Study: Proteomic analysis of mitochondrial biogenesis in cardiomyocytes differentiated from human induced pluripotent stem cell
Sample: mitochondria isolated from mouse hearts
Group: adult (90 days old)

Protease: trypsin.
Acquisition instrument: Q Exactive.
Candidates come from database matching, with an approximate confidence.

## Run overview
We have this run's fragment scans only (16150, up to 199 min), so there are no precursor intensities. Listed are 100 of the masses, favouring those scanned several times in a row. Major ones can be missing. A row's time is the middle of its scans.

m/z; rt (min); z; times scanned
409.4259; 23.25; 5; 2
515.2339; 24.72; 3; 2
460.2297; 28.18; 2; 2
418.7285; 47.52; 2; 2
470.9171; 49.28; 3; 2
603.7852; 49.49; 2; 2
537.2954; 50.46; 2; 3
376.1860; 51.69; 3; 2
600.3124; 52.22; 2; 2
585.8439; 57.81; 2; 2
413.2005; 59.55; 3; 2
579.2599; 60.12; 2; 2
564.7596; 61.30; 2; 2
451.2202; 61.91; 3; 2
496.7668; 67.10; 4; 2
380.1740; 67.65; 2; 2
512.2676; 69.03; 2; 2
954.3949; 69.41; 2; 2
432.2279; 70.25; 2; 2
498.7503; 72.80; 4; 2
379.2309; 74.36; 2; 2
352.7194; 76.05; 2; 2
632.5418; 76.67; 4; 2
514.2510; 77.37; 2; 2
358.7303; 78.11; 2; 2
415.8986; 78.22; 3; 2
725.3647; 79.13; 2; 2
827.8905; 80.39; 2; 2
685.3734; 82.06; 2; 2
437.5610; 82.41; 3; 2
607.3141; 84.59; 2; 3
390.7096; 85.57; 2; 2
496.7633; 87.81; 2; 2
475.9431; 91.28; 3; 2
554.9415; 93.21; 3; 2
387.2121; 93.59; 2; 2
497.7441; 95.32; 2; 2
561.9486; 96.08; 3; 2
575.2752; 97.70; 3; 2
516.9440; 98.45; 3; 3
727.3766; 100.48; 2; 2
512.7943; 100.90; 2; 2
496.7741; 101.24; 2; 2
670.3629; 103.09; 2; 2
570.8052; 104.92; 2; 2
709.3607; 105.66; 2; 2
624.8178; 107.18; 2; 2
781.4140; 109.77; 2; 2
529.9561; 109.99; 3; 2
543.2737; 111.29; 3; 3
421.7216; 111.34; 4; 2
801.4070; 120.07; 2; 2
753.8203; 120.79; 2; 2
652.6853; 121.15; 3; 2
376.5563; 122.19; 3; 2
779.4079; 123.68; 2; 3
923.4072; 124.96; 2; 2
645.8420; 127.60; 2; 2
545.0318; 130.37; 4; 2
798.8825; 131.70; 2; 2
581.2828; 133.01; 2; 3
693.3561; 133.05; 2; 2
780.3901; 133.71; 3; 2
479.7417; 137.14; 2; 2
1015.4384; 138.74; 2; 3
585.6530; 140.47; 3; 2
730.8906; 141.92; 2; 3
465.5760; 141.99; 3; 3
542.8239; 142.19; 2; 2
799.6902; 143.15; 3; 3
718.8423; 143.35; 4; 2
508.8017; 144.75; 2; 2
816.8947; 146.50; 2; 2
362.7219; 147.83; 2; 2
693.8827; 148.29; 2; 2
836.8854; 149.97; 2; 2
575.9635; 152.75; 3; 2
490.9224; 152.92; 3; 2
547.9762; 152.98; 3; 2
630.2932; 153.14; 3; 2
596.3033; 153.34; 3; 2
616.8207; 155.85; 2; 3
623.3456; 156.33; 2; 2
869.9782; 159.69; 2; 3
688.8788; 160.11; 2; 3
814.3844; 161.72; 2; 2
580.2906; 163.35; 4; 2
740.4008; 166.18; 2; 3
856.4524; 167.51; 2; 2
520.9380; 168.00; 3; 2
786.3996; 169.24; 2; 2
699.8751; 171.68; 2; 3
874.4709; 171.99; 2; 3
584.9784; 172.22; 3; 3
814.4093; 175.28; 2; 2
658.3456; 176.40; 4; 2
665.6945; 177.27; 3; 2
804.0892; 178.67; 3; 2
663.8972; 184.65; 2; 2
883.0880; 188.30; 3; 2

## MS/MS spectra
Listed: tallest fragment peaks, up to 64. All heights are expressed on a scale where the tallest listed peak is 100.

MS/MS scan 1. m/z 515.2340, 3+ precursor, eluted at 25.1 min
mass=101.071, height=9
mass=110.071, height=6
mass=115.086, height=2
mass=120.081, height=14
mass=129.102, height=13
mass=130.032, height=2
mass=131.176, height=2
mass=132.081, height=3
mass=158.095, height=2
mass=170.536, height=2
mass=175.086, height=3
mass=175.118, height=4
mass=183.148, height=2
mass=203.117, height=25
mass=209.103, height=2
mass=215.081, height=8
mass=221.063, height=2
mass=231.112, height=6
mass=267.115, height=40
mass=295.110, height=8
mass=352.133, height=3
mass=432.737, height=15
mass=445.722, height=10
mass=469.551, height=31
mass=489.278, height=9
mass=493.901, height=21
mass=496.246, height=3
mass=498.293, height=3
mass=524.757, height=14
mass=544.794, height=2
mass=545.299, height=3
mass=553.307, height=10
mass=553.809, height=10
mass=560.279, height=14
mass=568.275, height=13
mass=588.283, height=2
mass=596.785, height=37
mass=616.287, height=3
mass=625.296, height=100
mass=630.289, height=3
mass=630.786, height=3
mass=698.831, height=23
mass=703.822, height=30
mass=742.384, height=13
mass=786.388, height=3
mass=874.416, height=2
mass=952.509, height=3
Rank 1: M[+15.9949]FGGSGTSSRPSSNR
Match probability: 99%
Peaks accounted for: {"175.12": "y1", "560.28": "y5", "445.72": "y8 2+", "496.25": "y9 2+", "524.76": "y10 2+", "568.28": "y11 2+", "596.79": "y12 2+", "625.30": "y13 2+", "698.83": "y14 2+", "295.11": "b2", "352.13": "b3", "786.39": "y7-NH3", "616.29": "y13-H2O 2+", "231.11": "b2-CH4SO", "267.12": "a2", "493.90": "parent-CH4SO 3+", "120.08": "imm F"}

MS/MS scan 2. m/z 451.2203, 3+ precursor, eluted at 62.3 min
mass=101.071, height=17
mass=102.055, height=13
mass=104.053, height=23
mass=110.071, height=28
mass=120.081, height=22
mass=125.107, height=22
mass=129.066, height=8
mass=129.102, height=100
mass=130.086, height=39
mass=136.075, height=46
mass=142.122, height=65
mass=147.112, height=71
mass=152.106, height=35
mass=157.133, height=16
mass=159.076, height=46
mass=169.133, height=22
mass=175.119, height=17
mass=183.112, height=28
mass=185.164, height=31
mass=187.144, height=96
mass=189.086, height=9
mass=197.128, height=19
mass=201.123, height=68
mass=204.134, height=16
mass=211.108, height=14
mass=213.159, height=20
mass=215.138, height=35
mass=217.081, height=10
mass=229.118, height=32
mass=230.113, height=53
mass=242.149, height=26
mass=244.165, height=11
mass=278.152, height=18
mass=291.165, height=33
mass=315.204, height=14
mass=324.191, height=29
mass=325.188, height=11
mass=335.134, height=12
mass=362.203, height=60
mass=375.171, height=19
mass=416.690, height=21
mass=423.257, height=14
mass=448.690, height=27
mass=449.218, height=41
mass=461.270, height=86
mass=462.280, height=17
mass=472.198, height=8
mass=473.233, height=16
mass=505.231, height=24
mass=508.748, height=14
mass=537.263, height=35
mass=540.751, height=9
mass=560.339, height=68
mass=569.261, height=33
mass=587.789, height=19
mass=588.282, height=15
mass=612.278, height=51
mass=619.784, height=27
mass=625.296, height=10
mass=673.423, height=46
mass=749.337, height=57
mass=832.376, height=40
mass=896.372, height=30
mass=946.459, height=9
Rank 1: LTGAIM[+15.9949]HYGNMK
Match probability: 99%
Peaks accounted for: {"147.11": "y1", "278.15": "y2", "449.22": "y4", "612.28": "y5", "749.34": "y6", "375.17": "y6 2+", "896.37": "y7", "448.69": "y7 2+", "505.23": "y8 2+", "540.75": "y9 2+", "569.26": "y10 2+", "619.78": "y11 2+", "215.14": "b2", "129.10": "y1-H2O", "130.09": "y1-NH3", "832.38": "y7-CH4SO", "416.69": "y7-CH4SO 2+", "473.23": "y8-CH4SO 2+", "508.75": "y9-CH4SO 2+", "537.26": "y10-CH4SO 2+", "587.79": "y11-CH4SO 2+", "197.13": "b2-H2O", "325.19": "b4-H2O", "187.14": "a2", "244.17": "a3", "230.11": "TGA internal", "242.15": "GAI internal", "335.13": "YGN internal", "104.05": "imm M", "110.07": "imm H", "136.08": "imm Y"}

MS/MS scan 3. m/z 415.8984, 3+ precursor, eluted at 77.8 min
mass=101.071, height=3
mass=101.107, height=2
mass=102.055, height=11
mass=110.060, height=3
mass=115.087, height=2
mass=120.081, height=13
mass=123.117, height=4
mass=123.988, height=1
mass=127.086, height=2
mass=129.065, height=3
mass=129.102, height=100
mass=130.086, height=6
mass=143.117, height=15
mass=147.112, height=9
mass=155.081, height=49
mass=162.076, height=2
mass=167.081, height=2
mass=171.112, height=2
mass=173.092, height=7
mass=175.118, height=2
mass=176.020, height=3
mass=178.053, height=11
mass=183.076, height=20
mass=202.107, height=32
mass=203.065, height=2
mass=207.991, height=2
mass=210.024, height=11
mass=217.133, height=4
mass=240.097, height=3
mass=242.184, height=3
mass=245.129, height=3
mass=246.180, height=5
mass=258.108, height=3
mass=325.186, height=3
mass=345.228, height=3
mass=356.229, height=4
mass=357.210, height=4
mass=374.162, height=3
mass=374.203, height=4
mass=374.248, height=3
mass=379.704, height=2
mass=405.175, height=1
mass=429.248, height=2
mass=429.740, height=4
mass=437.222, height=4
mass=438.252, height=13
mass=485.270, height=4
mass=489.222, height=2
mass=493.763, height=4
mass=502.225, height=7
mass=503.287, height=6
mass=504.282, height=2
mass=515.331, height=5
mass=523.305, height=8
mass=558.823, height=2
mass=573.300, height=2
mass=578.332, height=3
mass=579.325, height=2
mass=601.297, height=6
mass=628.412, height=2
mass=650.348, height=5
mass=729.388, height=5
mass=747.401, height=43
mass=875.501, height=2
Rank 1: EAGLKPFEQVK
Match probability: 99%
Peaks accounted for: {"147.11": "y1", "246.18": "y2", "650.35": "y5", "747.40": "y6", "374.20": "y6 2+", "875.50": "y7", "438.25": "y7 2+", "523.31": "y9 2+", "558.82": "y10 2+", "258.11": "b3", "129.10": "y1-H2O", "130.09": "y1-NH3", "356.23": "y3-H2O", "357.21": "y3-NH3", "485.27": "y4-H2O", "729.39": "y6-H2O", "429.25": "y7-H2O 2+", "429.74": "y7-NH3 2+", "183.08": "b2-H2O", "240.10": "b3-H2O", "578.33": "b6-H2O", "102.06": "a1", "173.09": "a2", "405.18": "FEQ internal", "502.23": "PFEQ internal", "601.30": "PFEQV internal", "101.07": "imm Q", "101.11": "imm K", "120.08": "imm F"}

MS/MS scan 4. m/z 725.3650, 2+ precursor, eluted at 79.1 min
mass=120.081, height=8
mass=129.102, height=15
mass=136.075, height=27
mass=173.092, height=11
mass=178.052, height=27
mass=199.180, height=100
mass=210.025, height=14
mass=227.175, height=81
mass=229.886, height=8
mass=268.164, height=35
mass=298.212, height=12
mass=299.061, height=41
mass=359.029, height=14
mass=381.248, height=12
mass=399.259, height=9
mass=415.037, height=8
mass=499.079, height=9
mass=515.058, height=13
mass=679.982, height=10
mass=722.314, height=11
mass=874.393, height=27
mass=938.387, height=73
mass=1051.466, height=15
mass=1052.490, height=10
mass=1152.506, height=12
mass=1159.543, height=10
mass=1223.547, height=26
Rank 1: ILATLSENNM[+15.9949]EAK
Match probability: 90%
Peaks accounted for: {"722.31": "y6", "938.39": "y8", "1051.47": "y9", "1152.51": "y10", "1223.55": "y11", "227.18": "b2", "298.21": "b3", "399.26": "b4", "129.10": "y1-H2O", "874.39": "y8-CH4SO", "381.25": "b4-H2O", "199.18": "a2", "173.09": "AT internal"}

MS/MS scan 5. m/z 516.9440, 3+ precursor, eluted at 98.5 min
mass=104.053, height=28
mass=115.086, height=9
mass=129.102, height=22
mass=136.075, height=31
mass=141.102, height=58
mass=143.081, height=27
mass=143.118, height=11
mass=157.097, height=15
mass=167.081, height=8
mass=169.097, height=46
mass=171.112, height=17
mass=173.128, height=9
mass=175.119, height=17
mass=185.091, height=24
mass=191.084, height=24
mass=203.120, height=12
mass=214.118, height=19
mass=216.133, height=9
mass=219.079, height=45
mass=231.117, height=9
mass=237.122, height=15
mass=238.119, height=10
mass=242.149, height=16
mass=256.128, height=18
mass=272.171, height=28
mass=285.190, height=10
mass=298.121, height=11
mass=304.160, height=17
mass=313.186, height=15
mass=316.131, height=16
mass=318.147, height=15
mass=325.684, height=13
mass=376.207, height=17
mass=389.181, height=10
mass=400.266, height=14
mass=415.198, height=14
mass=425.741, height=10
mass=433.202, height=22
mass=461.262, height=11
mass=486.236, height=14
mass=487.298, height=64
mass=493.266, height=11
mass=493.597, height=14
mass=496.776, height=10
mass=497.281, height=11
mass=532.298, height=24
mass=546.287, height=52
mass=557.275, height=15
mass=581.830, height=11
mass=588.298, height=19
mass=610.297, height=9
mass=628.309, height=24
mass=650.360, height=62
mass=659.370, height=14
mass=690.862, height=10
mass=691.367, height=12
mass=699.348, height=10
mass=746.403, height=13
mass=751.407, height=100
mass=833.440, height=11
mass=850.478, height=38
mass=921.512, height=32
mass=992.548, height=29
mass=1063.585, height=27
Rank 1: APSMVAAAVTYSKPR
Match probability: 98%
Peaks accounted for: {"175.12": "y1", "272.17": "y2", "400.27": "y3", "487.30": "y4", "650.36": "y5", "325.68": "y5 2+", "751.41": "y6", "376.21": "y6 2+", "850.48": "y7", "425.74": "y7 2+", "921.51": "y8", "461.26": "y8 2+", "992.55": "y9", "496.78": "y9 2+", "1063.59": "y10", "532.30": "y10 2+", "581.83": "y11 2+", "690.86": "y13 2+", "493.27": "y14 3+", "169.10": "b2", "256.13": "b3", "486.24": "b5", "557.28": "b6", "628.31": "b7", "699.35": "b8", "238.12": "b3-H2O", "610.30": "b7-H2O", "141.10": "a2", "115.09": "AA-CO internal", "143.08": "AA internal", "143.12": "VA-CO internal", "157.10": "PS-CO internal", "167.08": "PS-H2O internal", "171.11": "VA internal", "185.09": "PS internal", "191.08": "SM-CO internal", "203.12": "MV-CO internal", "214.12": "AAA internal", "216.13": "SK internal", "219.08": "SM internal", "231.12": "MV internal", "242.15": "VAA internal", "298.12": "PSM-H2O internal", "313.19": "SKP internal", "316.13": "PSM internal", "318.15": "SMV internal", "389.18": "SMVA internal", "415.20": "PSMV internal", "104.05": "imm M", "136.08": "imm Y", "493.60": "y14 3+ M+1", "497.28": "y9 2+ M+1", "691.37": "y13 2+ M+1"}

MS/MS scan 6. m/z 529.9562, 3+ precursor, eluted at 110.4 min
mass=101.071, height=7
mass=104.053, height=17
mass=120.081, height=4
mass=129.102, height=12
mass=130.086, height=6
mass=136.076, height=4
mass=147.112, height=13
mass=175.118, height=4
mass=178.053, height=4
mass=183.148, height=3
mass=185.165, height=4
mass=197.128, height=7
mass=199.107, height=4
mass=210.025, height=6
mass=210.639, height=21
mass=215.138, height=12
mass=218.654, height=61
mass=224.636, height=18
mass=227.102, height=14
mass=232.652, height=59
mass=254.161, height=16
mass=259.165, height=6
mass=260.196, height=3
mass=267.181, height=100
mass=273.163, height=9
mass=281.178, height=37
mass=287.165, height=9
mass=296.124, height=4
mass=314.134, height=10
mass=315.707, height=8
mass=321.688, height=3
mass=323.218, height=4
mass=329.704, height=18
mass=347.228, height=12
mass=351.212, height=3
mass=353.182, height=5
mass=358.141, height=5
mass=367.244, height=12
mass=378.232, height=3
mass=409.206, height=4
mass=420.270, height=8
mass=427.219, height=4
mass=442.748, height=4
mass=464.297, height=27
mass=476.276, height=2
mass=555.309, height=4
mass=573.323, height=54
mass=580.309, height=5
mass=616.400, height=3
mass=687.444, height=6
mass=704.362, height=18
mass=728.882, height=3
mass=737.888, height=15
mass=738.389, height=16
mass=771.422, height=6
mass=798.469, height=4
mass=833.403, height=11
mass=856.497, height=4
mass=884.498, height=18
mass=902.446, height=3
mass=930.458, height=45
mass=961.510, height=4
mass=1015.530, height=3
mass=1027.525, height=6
Rank 1: LPRPPPPEMPESLK
Match probability: 99%
Peaks accounted for: {"147.11": "y1", "260.20": "y2", "347.23": "y3", "573.32": "y5", "287.17": "y5 2+", "704.36": "y6", "833.40": "y7", "930.46": "y8", "737.89": "y13 2+", "367.24": "b3", "464.30": "b4", "232.65": "b4 2+", "281.18": "b5 2+", "329.70": "b6 2+", "378.23": "b7 2+", "884.50": "b8", "442.75": "b8 2+", "1015.53": "b9", "129.10": "y1-H2O", "130.09": "y1-NH3", "555.31": "y5-H2O", "728.88": "y13-H2O 2+", "175.12": "b3-H2O 2+", "183.15": "a2", "856.50": "a8", "199.11": "PE-CO internal", "227.10": "PE internal", "254.16": "PR internal", "296.12": "PES-H2O internal", "314.13": "PES internal", "351.21": "PRP internal", "358.14": "PEM internal", "427.22": "PESL internal", "104.05": "imm M", "738.39": "y13 2+ M+1"}

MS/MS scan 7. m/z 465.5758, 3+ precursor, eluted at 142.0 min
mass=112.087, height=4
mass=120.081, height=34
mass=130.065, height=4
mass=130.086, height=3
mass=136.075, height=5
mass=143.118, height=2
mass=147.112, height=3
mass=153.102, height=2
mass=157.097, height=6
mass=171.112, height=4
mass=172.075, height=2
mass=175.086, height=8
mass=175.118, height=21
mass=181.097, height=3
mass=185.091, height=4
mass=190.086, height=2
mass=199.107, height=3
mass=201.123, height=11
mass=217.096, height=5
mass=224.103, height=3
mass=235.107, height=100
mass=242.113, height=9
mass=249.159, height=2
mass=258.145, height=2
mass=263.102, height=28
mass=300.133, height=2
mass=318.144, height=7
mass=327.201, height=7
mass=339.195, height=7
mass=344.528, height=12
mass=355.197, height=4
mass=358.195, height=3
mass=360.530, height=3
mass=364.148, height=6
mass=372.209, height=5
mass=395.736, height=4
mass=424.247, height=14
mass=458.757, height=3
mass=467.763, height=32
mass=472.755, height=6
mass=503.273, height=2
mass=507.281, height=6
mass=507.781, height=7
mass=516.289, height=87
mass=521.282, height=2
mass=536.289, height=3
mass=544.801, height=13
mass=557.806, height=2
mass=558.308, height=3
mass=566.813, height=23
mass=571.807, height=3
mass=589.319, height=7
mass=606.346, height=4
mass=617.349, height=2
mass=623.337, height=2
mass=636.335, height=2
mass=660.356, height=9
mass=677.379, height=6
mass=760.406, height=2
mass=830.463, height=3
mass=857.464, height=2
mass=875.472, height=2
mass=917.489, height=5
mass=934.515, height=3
Rank 1: DFTPSGIAGAFRR
Match probability: 99%
Peaks accounted for: {"175.12": "y1", "606.35": "y5", "677.38": "y6", "339.20": "y6 2+", "395.74": "y7 2+", "424.25": "y8 2+", "934.52": "y9", "467.76": "y9 2+", "516.29": "y10 2+", "344.53": "y10 3+", "566.81": "y11 2+", "263.10": "b2", "364.15": "b3", "589.32": "y5-NH3", "660.36": "y6-NH3", "830.46": "y8-NH3", "917.49": "y9-NH3", "458.76": "y9-H2O 2+", "507.28": "y10-H2O 2+", "507.78": "y10-NH3 2+", "557.81": "y11-H2O 2+", "235.11": "a2", "143.12": "GI-CO internal", "157.10": "PS-CO internal", "171.11": "GI internal", "181.10": "TP-H2O internal", "185.09": "PS internal", "199.11": "TP internal", "224.10": "PSG-H2O internal", "242.11": "PSG internal", "258.15": "SGI internal", "355.20": "PSGI internal", "112.09": "imm R-NH3", "120.08": "imm F", "558.31": "y11-H2O 2+ M+1"}

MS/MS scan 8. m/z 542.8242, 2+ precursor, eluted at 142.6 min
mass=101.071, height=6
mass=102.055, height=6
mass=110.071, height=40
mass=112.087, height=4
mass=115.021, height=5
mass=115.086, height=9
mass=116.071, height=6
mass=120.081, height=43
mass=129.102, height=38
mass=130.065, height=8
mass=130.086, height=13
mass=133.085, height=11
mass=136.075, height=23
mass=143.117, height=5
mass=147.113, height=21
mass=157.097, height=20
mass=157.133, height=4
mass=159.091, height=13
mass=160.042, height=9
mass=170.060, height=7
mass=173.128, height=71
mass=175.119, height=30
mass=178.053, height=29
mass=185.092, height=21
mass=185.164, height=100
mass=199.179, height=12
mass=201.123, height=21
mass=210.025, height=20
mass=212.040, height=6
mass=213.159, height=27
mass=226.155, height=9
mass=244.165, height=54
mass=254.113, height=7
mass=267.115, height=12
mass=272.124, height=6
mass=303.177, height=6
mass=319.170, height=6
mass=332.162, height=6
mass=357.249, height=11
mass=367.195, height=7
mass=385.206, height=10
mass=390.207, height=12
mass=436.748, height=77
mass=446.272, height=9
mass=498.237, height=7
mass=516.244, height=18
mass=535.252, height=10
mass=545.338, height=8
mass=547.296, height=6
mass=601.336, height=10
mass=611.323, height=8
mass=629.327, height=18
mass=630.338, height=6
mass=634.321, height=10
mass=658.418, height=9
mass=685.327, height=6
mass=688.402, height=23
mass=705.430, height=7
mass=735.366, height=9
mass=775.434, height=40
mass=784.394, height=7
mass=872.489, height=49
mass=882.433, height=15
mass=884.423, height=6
Rank 1: VLPSSLMLPK
Match probability: 99%
Peaks accounted for: {"147.11": "y1", "244.17": "y2", "357.25": "y3", "688.40": "y6", "775.43": "y7", "872.49": "y8", "436.75": "y8 2+", "213.16": "b2", "129.10": "y1-H2O", "130.09": "y1-NH3", "226.16": "y2-H2O", "185.16": "a2", "254.11": "PSS-H2O internal", "272.12": "PSS internal", "332.16": "SLM internal", "385.21": "LPSS internal", "516.24": "PSSLM internal", "629.33": "PSSLML internal"}
Another precursor seems to contribute: SIFTVC[+57.0215]LDK, charge 2, m/z 541.78; its peaks: b2 201.12, y4 535.25, y5 634.32, y6 735.37, y7 882.43

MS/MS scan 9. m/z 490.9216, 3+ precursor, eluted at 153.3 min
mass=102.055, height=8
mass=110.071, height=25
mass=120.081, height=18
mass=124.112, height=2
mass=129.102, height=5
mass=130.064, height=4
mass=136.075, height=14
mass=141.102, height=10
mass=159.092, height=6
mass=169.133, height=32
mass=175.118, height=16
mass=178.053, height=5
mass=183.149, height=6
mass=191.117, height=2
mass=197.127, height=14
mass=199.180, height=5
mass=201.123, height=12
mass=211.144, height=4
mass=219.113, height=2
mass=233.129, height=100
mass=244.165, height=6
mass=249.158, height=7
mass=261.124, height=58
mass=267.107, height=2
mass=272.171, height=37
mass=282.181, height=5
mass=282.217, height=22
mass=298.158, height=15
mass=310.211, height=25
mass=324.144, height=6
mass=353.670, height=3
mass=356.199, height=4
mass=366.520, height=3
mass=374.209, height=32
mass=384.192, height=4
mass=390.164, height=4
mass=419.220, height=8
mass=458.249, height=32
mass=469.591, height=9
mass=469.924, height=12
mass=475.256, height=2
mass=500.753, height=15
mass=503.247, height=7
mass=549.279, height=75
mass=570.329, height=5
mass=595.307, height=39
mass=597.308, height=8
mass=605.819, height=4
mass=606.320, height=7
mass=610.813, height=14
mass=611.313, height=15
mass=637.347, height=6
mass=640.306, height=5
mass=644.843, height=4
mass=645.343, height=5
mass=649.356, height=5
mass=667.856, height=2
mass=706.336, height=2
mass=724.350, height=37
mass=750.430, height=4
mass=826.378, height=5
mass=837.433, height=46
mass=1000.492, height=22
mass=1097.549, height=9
Rank 1: M[+15.9949]LIPYIEHWPR
Match probability: 99%
Peaks accounted for: {"175.12": "y1", "272.17": "y2", "458.25": "y3", "595.31": "y4", "298.16": "y4 2+", "724.35": "y5", "837.43": "y6", "419.22": "y6 2+", "1000.49": "y7", "500.75": "y7 2+", "1097.55": "y8", "549.28": "y8 2+", "366.52": "y8 3+", "605.82": "y9 2+", "261.12": "b2", "374.21": "b3", "706.34": "y5-H2O", "353.67": "y5-H2O 2+", "597.31": "y9-NH3 2+", "197.13": "b2-CH4SO", "310.21": "b3-CH4SO", "356.20": "b3-H2O", "570.33": "b5-CH4SO", "233.13": "a2", "469.59": "parent-CH4SO 3+", "183.15": "IP-CO internal", "211.14": "IP internal", "267.11": "EH internal", "324.14": "HW internal", "503.25": "PYIE internal", "640.31": "PYIEH internal", "102.06": "imm E", "110.07": "imm H", "136.08": "imm Y", "159.09": "imm W", "469.92": "parent-CH4SO 3+ M+1"}

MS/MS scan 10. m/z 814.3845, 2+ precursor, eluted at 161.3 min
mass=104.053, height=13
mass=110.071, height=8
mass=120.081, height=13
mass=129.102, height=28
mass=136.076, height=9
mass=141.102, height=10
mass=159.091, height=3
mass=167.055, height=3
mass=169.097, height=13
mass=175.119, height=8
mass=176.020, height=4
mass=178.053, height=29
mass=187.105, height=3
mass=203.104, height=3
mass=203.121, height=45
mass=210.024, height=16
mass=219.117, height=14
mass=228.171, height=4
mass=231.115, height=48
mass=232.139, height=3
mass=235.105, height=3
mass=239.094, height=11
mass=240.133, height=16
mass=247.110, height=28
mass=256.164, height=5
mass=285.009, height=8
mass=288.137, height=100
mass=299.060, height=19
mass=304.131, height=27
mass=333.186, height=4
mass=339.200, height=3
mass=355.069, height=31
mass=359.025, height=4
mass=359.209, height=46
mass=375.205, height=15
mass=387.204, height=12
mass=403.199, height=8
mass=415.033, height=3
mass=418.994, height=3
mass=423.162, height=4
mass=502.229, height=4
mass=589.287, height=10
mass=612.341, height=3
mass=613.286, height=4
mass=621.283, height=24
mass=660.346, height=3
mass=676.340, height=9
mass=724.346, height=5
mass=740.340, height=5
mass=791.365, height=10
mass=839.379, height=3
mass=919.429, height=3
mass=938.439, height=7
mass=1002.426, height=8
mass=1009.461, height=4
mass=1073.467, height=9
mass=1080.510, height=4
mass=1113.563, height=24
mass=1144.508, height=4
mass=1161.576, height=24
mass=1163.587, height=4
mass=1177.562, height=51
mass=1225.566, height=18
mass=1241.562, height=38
Rank 1: MVGVPAAFDM[+15.9949]M[+15.9949]LTGR
Match probability: 99%
Peaks accounted for: {"175.12": "y1", "232.14": "y2", "333.19": "y3", "740.34": "y6", "1002.43": "y8", "1073.47": "y9", "1144.51": "y10", "1241.56": "y11", "621.28": "y11 2+", "231.12": "b2", "288.14": "b3", "387.20": "b4", "676.34": "y6-CH4SO", "791.37": "y7-CH4SO", "938.44": "y8-CH4SO", "1080.51": "y10-CH4SO", "1177.56": "y11-CH4SO", "589.29": "y11-CH4SO 2+", "203.12": "a2", "359.21": "a4", "240.13": "PAA internal", "256.16": "VGV internal", "339.20": "VPAA internal", "502.23": "PAAFD internal", "104.05": "imm M", "120.08": "imm F"}

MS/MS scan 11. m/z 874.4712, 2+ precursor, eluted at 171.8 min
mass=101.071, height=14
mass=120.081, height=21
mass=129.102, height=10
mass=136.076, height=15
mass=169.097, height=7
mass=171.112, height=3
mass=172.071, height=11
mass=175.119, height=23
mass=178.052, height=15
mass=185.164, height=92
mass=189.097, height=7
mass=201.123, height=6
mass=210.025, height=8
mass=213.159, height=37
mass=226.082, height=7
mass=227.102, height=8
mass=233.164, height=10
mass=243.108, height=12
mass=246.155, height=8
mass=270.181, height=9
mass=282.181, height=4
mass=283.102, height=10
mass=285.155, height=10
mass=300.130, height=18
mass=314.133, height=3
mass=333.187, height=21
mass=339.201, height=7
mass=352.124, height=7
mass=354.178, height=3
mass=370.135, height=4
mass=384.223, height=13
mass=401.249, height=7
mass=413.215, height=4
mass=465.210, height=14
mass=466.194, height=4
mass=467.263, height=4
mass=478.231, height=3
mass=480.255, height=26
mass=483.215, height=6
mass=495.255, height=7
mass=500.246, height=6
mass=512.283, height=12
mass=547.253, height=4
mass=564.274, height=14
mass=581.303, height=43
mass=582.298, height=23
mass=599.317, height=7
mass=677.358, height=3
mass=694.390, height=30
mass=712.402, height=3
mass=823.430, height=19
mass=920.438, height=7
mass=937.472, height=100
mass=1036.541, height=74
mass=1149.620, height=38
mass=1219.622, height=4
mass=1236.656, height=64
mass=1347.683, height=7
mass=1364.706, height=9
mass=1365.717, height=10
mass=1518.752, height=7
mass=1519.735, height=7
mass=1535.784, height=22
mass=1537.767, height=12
Rank 1: VIGNQSLVNELTFSAR
Match probability: 99%
Peaks accounted for: {"175.12": "y1", "246.16": "y2", "333.19": "y3", "480.26": "y4", "581.30": "y5", "694.39": "y6", "823.43": "y7", "937.47": "y8", "1036.54": "y9", "1149.62": "y10", "1236.66": "y11", "1364.71": "y12", "1535.78": "y14", "213.16": "b2", "270.18": "b3", "384.22": "b4", "512.28": "b5", "599.32": "b6", "712.40": "b7", "564.27": "y5-NH3", "677.36": "y6-NH3", "920.44": "y8-NH3", "1219.62": "y11-NH3", "1347.68": "y12-NH3", "1518.75": "y14-NH3", "495.26": "b5-NH3", "185.16": "a2", "171.11": "IG internal", "172.07": "GN internal", "201.12": "SL internal", "243.11": "NQ internal", "285.16": "IGN internal", "300.13": "GNQ internal", "413.22": "IGNQ internal", "101.07": "imm Q", "120.08": "imm F", "1365.72": "y12 M+1"}

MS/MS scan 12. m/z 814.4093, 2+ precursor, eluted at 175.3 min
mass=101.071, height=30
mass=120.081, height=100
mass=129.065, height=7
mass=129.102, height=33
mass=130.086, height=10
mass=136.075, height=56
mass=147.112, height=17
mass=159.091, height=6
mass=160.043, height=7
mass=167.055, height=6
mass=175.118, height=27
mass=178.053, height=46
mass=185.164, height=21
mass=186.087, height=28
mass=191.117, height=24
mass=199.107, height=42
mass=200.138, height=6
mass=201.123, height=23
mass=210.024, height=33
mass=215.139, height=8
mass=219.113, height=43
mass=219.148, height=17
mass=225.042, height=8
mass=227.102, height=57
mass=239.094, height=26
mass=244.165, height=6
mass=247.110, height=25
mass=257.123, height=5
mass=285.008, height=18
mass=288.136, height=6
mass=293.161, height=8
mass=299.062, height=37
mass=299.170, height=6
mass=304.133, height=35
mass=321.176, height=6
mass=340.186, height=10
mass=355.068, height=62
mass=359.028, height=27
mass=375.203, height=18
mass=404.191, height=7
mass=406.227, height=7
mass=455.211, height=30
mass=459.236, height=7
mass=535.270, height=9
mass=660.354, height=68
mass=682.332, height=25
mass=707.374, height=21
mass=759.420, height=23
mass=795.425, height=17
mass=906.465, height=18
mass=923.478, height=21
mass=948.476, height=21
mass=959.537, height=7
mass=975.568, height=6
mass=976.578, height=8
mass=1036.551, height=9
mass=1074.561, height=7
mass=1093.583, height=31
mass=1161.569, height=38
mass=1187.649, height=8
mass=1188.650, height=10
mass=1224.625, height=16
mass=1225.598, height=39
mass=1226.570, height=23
Rank 1: FAGQMGIQLFETSAK
Match probability: 99%
Peaks accounted for: {"147.11": "y1", "406.23": "y4", "535.27": "y5", "682.33": "y6", "795.43": "y7", "923.48": "y8", "1093.58": "y10", "1224.63": "y11", "219.11": "b2", "404.19": "b4", "129.10": "y1-H2O", "130.09": "y1-NH3", "200.14": "y2-H2O", "201.12": "y2-NH3", "191.12": "a2", "257.12": "AGQ internal", "299.17": "GIQ internal", "101.07": "imm Q", "120.08": "imm F"}
Another precursor seems to contribute: LVPELDTVVPLESSK, charge 2, m/z 813.45; its peaks: y3 321.18, y6 660.35, y7 759.42, y9 959.54, y10 1074.56, y11 1187.65

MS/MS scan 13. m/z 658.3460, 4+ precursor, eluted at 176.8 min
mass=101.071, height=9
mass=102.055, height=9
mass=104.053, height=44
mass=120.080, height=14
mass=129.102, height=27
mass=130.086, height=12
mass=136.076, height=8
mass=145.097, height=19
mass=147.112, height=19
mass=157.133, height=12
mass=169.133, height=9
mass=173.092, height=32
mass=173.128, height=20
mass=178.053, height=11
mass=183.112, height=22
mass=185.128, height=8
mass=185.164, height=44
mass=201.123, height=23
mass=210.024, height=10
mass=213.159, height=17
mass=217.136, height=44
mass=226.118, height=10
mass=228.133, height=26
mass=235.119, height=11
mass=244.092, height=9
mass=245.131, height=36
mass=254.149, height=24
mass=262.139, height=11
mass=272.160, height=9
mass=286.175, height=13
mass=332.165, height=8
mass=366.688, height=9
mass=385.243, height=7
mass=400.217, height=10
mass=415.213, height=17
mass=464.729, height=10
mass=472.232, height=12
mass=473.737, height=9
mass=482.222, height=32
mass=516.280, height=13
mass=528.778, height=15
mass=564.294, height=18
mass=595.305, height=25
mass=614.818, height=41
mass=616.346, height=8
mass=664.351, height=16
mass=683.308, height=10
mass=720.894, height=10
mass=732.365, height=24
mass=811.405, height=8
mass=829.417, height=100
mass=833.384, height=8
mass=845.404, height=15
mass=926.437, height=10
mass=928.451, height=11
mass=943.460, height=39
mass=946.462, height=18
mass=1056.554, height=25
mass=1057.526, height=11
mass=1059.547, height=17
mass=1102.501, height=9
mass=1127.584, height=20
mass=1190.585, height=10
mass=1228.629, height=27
Rank 1: INKLM[+15.9949]NESLMLVTALNPHIGYDK
Match probability: 99%
Peaks accounted for: {"147.11": "y1", "262.14": "y2", "482.22": "y4", "595.31": "y5", "732.37": "y6", "366.69": "y6 2+", "829.42": "y7", "415.21": "y7 2+", "943.46": "y8", "472.23": "y8 2+", "1056.55": "y9", "528.78": "y9 2+", "1127.58": "y10", "564.29": "y10 2+", "1228.63": "y11", "614.82": "y11 2+", "664.35": "y12 2+", "720.89": "y13 2+", "228.13": "b2", "616.35": "b5", "946.46": "b8", "473.74": "b8 2+", "1059.55": "b9", "1190.59": "b10", "129.10": "y1-H2O", "130.09": "y1-NH3", "811.41": "y7-H2O", "926.44": "y8-NH3", "928.45": "b8-H2O", "464.73": "b8-H2O 2+", "145.10": "TA-CO internal", "157.13": "AL-CO internal", "173.09": "TA internal", "173.13": "SL-CO internal", "183.11": "SL-H2O internal", "185.13": "AL internal", "185.16": "LV-CO internal", "201.12": "SL internal", "213.16": "LV internal", "217.14": "LM-CO internal", "235.12": "PH internal", "244.09": "NE internal", "245.13": "LM internal", "254.15": "VTA-H2O internal", "272.16": "VTA internal", "286.18": "TAL internal", "332.17": "SLM internal", "385.24": "LVTA internal", "400.22": "TALN internal", "683.31": "PHIGYD internal", "102.06": "imm E", "104.05": "imm M", "136.08": "imm Y"}

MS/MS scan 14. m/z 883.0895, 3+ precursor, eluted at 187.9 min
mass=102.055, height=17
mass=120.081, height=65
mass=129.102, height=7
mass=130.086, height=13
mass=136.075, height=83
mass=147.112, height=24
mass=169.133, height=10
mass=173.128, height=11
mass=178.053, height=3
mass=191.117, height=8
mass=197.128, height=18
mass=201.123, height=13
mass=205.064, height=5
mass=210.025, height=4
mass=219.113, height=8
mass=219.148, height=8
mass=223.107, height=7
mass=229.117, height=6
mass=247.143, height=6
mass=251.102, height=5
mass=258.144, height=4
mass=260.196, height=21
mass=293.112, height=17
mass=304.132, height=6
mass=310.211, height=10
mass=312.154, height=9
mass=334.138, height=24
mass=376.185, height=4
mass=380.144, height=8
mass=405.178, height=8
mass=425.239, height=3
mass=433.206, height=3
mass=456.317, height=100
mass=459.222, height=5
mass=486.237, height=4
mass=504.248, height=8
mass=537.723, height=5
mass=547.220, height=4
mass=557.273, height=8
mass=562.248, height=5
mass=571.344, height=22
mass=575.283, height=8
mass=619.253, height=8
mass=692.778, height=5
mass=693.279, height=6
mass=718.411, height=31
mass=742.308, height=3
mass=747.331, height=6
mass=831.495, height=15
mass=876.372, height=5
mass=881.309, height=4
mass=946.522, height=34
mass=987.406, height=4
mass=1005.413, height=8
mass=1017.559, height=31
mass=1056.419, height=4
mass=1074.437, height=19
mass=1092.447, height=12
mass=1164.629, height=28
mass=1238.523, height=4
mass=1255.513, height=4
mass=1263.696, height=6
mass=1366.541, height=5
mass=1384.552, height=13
Rank 1: TVGM[+15.9949]VAGDEESYEVFADLFDPVIK
Match probability: 99%
Peaks accounted for: {"147.11": "y1", "260.20": "y2", "456.32": "y4", "571.34": "y5", "718.41": "y6", "831.50": "y7", "946.52": "y8", "1017.56": "y9", "1164.63": "y10", "1263.70": "y11", "201.12": "b2", "258.14": "b3", "405.18": "b4", "504.25": "b5", "575.28": "b6", "747.33": "b8", "876.37": "b9", "1005.41": "b10", "1092.45": "b11", "1255.51": "b12", "1384.55": "b13", "129.10": "y1-H2O", "130.09": "y1-NH3", "486.24": "b5-H2O", "557.27": "b6-H2O", "987.41": "b10-H2O", "1074.44": "b11-H2O", "1366.54": "b13-H2O", "173.13": "a2", "169.13": "PV-CO internal", "191.12": "FA-CO internal", "197.13": "PV internal", "205.06": "GM[+15.9949] internal", "219.11": "FA internal", "219.15": "VF-CO internal", "223.11": "SY-CO internal", "229.12": "EV internal", "247.14": "VF internal", "251.10": "SY internal", "293.11": "YE internal", "304.13": "VGM[+15.9949] internal", "310.21": "PVI internal", "312.15": "DPV internal", "334.14": "FAD internal", "376.19": "EVF internal", "380.14": "ESY internal", "425.24": "DPVI internal", "433.21": "VFAD internal", "459.22": "FDPV internal", "102.06": "imm E", "120.08": "imm F", "136.08": "imm Y"}

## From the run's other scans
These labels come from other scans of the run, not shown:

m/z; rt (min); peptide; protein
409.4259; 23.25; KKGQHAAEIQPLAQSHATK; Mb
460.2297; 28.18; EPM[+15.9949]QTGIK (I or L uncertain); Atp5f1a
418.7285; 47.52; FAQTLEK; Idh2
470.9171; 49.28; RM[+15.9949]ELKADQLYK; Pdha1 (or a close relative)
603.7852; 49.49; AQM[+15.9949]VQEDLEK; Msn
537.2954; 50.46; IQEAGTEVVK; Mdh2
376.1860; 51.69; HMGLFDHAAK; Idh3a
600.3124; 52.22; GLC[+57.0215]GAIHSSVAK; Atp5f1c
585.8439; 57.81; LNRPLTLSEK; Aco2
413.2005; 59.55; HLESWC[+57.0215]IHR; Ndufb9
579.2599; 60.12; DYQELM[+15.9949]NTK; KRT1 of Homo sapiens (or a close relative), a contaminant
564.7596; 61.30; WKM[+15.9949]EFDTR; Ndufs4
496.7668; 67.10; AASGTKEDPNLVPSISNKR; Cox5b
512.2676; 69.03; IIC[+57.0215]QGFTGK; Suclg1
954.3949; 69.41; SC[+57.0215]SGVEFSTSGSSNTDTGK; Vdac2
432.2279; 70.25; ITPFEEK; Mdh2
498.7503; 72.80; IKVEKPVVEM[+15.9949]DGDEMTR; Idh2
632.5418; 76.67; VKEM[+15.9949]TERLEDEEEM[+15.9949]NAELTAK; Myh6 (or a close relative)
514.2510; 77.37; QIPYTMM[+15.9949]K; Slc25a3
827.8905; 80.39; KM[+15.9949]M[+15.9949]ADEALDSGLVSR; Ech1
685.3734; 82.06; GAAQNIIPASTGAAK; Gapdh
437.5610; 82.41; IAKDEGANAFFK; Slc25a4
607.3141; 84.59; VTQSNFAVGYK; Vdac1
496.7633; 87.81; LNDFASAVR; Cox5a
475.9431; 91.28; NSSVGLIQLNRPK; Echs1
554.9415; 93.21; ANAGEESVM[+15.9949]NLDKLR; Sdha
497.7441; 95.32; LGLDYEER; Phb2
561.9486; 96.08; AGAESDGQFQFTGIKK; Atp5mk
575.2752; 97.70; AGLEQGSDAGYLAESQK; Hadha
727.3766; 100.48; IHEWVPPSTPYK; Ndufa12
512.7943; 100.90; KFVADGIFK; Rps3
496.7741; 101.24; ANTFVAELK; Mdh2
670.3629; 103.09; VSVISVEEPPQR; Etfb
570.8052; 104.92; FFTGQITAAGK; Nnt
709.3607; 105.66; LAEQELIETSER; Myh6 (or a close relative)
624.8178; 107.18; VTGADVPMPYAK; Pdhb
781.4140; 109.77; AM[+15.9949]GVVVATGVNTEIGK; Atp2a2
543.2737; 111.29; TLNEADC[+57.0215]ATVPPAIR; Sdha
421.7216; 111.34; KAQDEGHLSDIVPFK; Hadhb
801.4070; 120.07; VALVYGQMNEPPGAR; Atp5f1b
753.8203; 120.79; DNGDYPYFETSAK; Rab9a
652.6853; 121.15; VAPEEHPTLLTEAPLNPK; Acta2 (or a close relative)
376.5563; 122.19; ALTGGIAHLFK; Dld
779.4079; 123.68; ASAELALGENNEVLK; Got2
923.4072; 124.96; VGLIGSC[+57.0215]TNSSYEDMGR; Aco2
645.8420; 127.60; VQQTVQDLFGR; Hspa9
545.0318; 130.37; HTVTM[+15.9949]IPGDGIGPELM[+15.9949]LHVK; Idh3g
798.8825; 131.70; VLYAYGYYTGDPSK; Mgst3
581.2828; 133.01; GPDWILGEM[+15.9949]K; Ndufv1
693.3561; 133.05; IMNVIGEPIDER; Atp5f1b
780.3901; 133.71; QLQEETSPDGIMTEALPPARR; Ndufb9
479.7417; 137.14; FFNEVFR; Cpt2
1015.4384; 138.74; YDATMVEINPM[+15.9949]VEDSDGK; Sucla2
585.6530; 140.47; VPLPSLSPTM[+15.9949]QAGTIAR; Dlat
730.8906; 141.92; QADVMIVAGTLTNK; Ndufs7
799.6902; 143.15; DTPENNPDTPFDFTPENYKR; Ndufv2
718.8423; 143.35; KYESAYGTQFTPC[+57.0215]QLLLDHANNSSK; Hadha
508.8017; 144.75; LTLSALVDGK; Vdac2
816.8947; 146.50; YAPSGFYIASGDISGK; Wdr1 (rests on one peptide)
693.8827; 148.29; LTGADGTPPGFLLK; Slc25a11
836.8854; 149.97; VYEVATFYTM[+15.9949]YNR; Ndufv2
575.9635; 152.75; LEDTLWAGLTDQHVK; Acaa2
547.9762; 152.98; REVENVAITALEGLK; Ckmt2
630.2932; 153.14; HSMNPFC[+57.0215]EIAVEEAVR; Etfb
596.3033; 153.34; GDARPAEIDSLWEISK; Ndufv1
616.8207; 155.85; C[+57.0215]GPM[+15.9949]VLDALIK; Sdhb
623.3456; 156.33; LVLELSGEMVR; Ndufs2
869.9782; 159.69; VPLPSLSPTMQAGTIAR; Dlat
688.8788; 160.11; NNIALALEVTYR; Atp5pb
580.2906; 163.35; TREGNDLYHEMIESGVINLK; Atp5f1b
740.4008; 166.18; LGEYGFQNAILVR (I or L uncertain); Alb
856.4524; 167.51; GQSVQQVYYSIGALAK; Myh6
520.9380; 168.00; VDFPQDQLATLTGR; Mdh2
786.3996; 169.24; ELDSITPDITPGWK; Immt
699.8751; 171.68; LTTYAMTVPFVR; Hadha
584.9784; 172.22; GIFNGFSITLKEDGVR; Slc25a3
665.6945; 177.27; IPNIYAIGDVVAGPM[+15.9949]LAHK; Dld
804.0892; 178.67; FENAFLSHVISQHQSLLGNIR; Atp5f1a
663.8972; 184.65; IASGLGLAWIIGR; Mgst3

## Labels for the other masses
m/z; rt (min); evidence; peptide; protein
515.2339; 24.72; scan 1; M[+15.9949]FGGSGTSSRPSSNR; Vim
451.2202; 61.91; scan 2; LTGAIM[+15.9949]HYGNMK; Myh6
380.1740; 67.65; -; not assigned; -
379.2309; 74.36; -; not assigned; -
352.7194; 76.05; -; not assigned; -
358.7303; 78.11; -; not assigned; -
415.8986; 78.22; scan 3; EAGLKPFEQVK; Acsl1
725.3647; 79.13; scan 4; ILATLSENNM[+15.9949]EAK; Mrpl46
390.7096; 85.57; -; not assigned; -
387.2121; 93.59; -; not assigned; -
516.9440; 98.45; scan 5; APSMVAAAVTYSKPR; Atp5mg
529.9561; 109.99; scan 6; LPRPPPPEMPESLK; Slc25a3
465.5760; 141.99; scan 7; DFTPSGIAGAFRR; Atp5mf
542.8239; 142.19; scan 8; VLPSSLMLPK; Clybl
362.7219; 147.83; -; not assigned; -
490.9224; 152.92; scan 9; M[+15.9949]LIPYIEHWPR; Coq9
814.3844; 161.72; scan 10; MVGVPAAFDM[+15.9949]M[+15.9949]LTGR; Hadha
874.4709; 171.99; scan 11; VIGNQSLVNELTFSAR; Ech1
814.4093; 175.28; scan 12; FAGQMGIQLFETSAK; Rab35
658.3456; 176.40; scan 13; INKLM[+15.9949]NESLMLVTALNPHIGYDK; Fh
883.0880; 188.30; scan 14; TVGM[+15.9949]VAGDEESYEVFADLFDPVIK; Ckmt2

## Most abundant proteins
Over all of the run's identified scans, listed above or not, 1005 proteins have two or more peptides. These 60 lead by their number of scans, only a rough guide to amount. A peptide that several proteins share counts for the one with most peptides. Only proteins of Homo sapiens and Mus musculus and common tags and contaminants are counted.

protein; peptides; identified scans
Myosin-6 (Myh6, Q02566); 173; 391
Titin (Ttn, A2ASS6); 297; 313
ATP synthase F(1) complex catalytic subunit beta, mitochondrial (Atp5f1b, P56480); 35; 310
ATP synthase F(1) complex subunit alpha, mitochondrial (Atp5f1a, Q03265); 47; 261
Trifunctional enzyme subunit alpha, mitochondrial (Hadha, Q8BMS1); 56; 195
Isocitrate dehydrogenase [NADP], mitochondrial (Idh2, P54071); 35; 168
Aconitate hydratase, mitochondrial (Aco2, Q99KI0); 57; 162
Actin, aortic smooth muscle (Acta2, P62737) (or a close relative); 31; 154
Sarcoplasmic/endoplasmic reticulum calcium ATPase 2 (Atp2a2, O55143); 57; 146
ADP/ATP translocase 1 (Slc25a4, P48962); 39; 141
Trifunctional enzyme subunit beta, mitochondrial (Hadhb, Q99JY0); 35; 136
2-oxoglutarate dehydrogenase complex component E1 (Ogdh, Q60597); 60; 133
Very long-chain specific acyl-CoA dehydrogenase, mitochondrial (Acadvl, P50544); 47; 121
MICOS complex subunit Mic60 (Immt, Q8CAQ8); 51; 108
Succinate dehydrogenase [ubiquinone] flavoprotein subunit, mitochondrial (Sdha, Q8K2B3); 39; 106
60 kDa heat shock protein, mitochondrial (Hspd1, P63038); 47; 105
Creatine kinase S-type, mitochondrial (Ckmt2, Q6P8J7); 27; 104
Malate dehydrogenase, mitochondrial (Mdh2, P08249); 24; 103
NAD(P) transhydrogenase, mitochondrial (Nnt, Q61941); 48; 99
3-ketoacyl-CoA thiolase, mitochondrial (Acaa2, Q8BWT1); 32; 97
NADH-ubiquinone oxidoreductase 75 kDa subunit, mitochondrial (Ndufs1, Q91VD9); 45; 94
Citrate synthase, mitochondrial (Cs, Q9CZU6); 28; 87
Non-selective voltage-gated ion channel VDAC1 (Vdac1, Q60932); 26; 87
Long-chain-fatty-acid--CoA ligase 1 (Acsl1, P41216); 42; 83
Aspartate aminotransferase, mitochondrial (Got2, P05202); 30; 81
Cytochrome b-c1 complex subunit 2, mitochondrial (Uqcrc2, Q9DB77); 26; 80
Cytochrome b-c1 complex subunit 1, mitochondrial (Uqcrc1, Q9CZ13); 24; 80
Medium-chain specific acyl-CoA dehydrogenase, mitochondrial (Acadm, P45952); 32; 76
Stress-70 protein, mitochondrial (Hspa9, P38647); 34; 73
Long-chain specific acyl-CoA dehydrogenase, mitochondrial (Acadl, P51174); 29; 73
Solute carrier family 25 member 3 (Slc25a3, Q8VEM8); 20; 72
Carnitine O-palmitoyltransferase 1, muscle isoform (Cpt1b, Q924X2); 38; 71
NADH dehydrogenase [ubiquinone] iron-sulfur protein 2, mitochondrial (Ndufs2, Q91WD5); 24; 71
Acetyl-CoA acetyltransferase, mitochondrial (Acat1, Q8QZT1); 24; 70
ATP synthase peripheral stalk subunit b, mitochondrial (Atp5pb, Q9CQQ7); 19; 70
Electron transfer flavoprotein subunit alpha, mitochondrial (Etfa, Q99LC5); 22; 66
Isocitrate dehydrogenase [NAD] subunit alpha, mitochondrial (Idh3a, Q9D6R2); 22; 64
Electron transfer flavoprotein-ubiquinone oxidoreductase, mitochondrial (Etfdh, Q921G7); 36; 63
Methylmalonate-semialdehyde/malonate-semialdehyde dehydrogenase [acylating], mitochondrial (Aldh6a1, Q9EQ20); 34; 63
Succinate--CoA ligase [ADP-forming] subunit beta, mitochondrial (Sucla2, Q9Z2I9); 27; 63
Fumarate hydratase, mitochondrial (Fh, P97807); 26; 63
Cytochrome c oxidase subunit 4 isoform 1, mitochondrial (Cox4i1, P19783); 17; 63
Keratin, type II cytoskeletal 1 (KRT1, P04264, Homo sapiens), a common contaminant; 27; 62
Ryanodine receptor 2 (Ryr2, E9Q401); 53; 60
Hydroxyacyl-coenzyme A dehydrogenase, mitochondrial (Hadh, Q61425); 21; 60
Spectrin alpha chain, non-erythrocytic 1 (Sptan1, P16546); 52; 59
Carnitine O-palmitoyltransferase 2, mitochondrial (Cpt2, P52825); 32; 59
Succinyl-CoA:3-ketoacid coenzyme A transferase 1, mitochondrial (Oxct1, Q9D0K2); 24; 59
Leucine-rich PPR motif-containing protein, mitochondrial (Lrpprc, Q6PB66); 49; 58
NADH dehydrogenase [ubiquinone] flavoprotein 1, mitochondrial (Ndufv1, Q91YT0); 32; 58
Dihydrolipoyl dehydrogenase, mitochondrial (Dld, O08749); 24; 58
Electrogenic aspartate/glutamate antiporter SLC25A12, mitochondrial (Slc25a12, Q8BH59); 38; 57
Pyruvate dehydrogenase E1 component subunit alpha, somatic form, mitochondrial (Pdha1, P35486); 31; 57
von Willebrand factor A domain-containing protein 8 (Vwa8, Q8CC88); 48; 56
Myosin-binding protein C, cardiac-type (Mybpc3, O70468); 41; 55
Albumin (Alb, P07724); 30; 54
Electron transfer flavoprotein subunit beta (Etfb, Q9DCW4); 17; 53
ATP synthase F(1) complex subunit gamma, mitochondrial (Atp5f1c, Q91VR2); 16; 53
Elongation factor Tu, mitochondrial (Tufm, Q8BFR5); 29; 51
Pyruvate dehydrogenase E1 component subunit beta, mitochondrial (Pdhb, Q9D051); 19; 51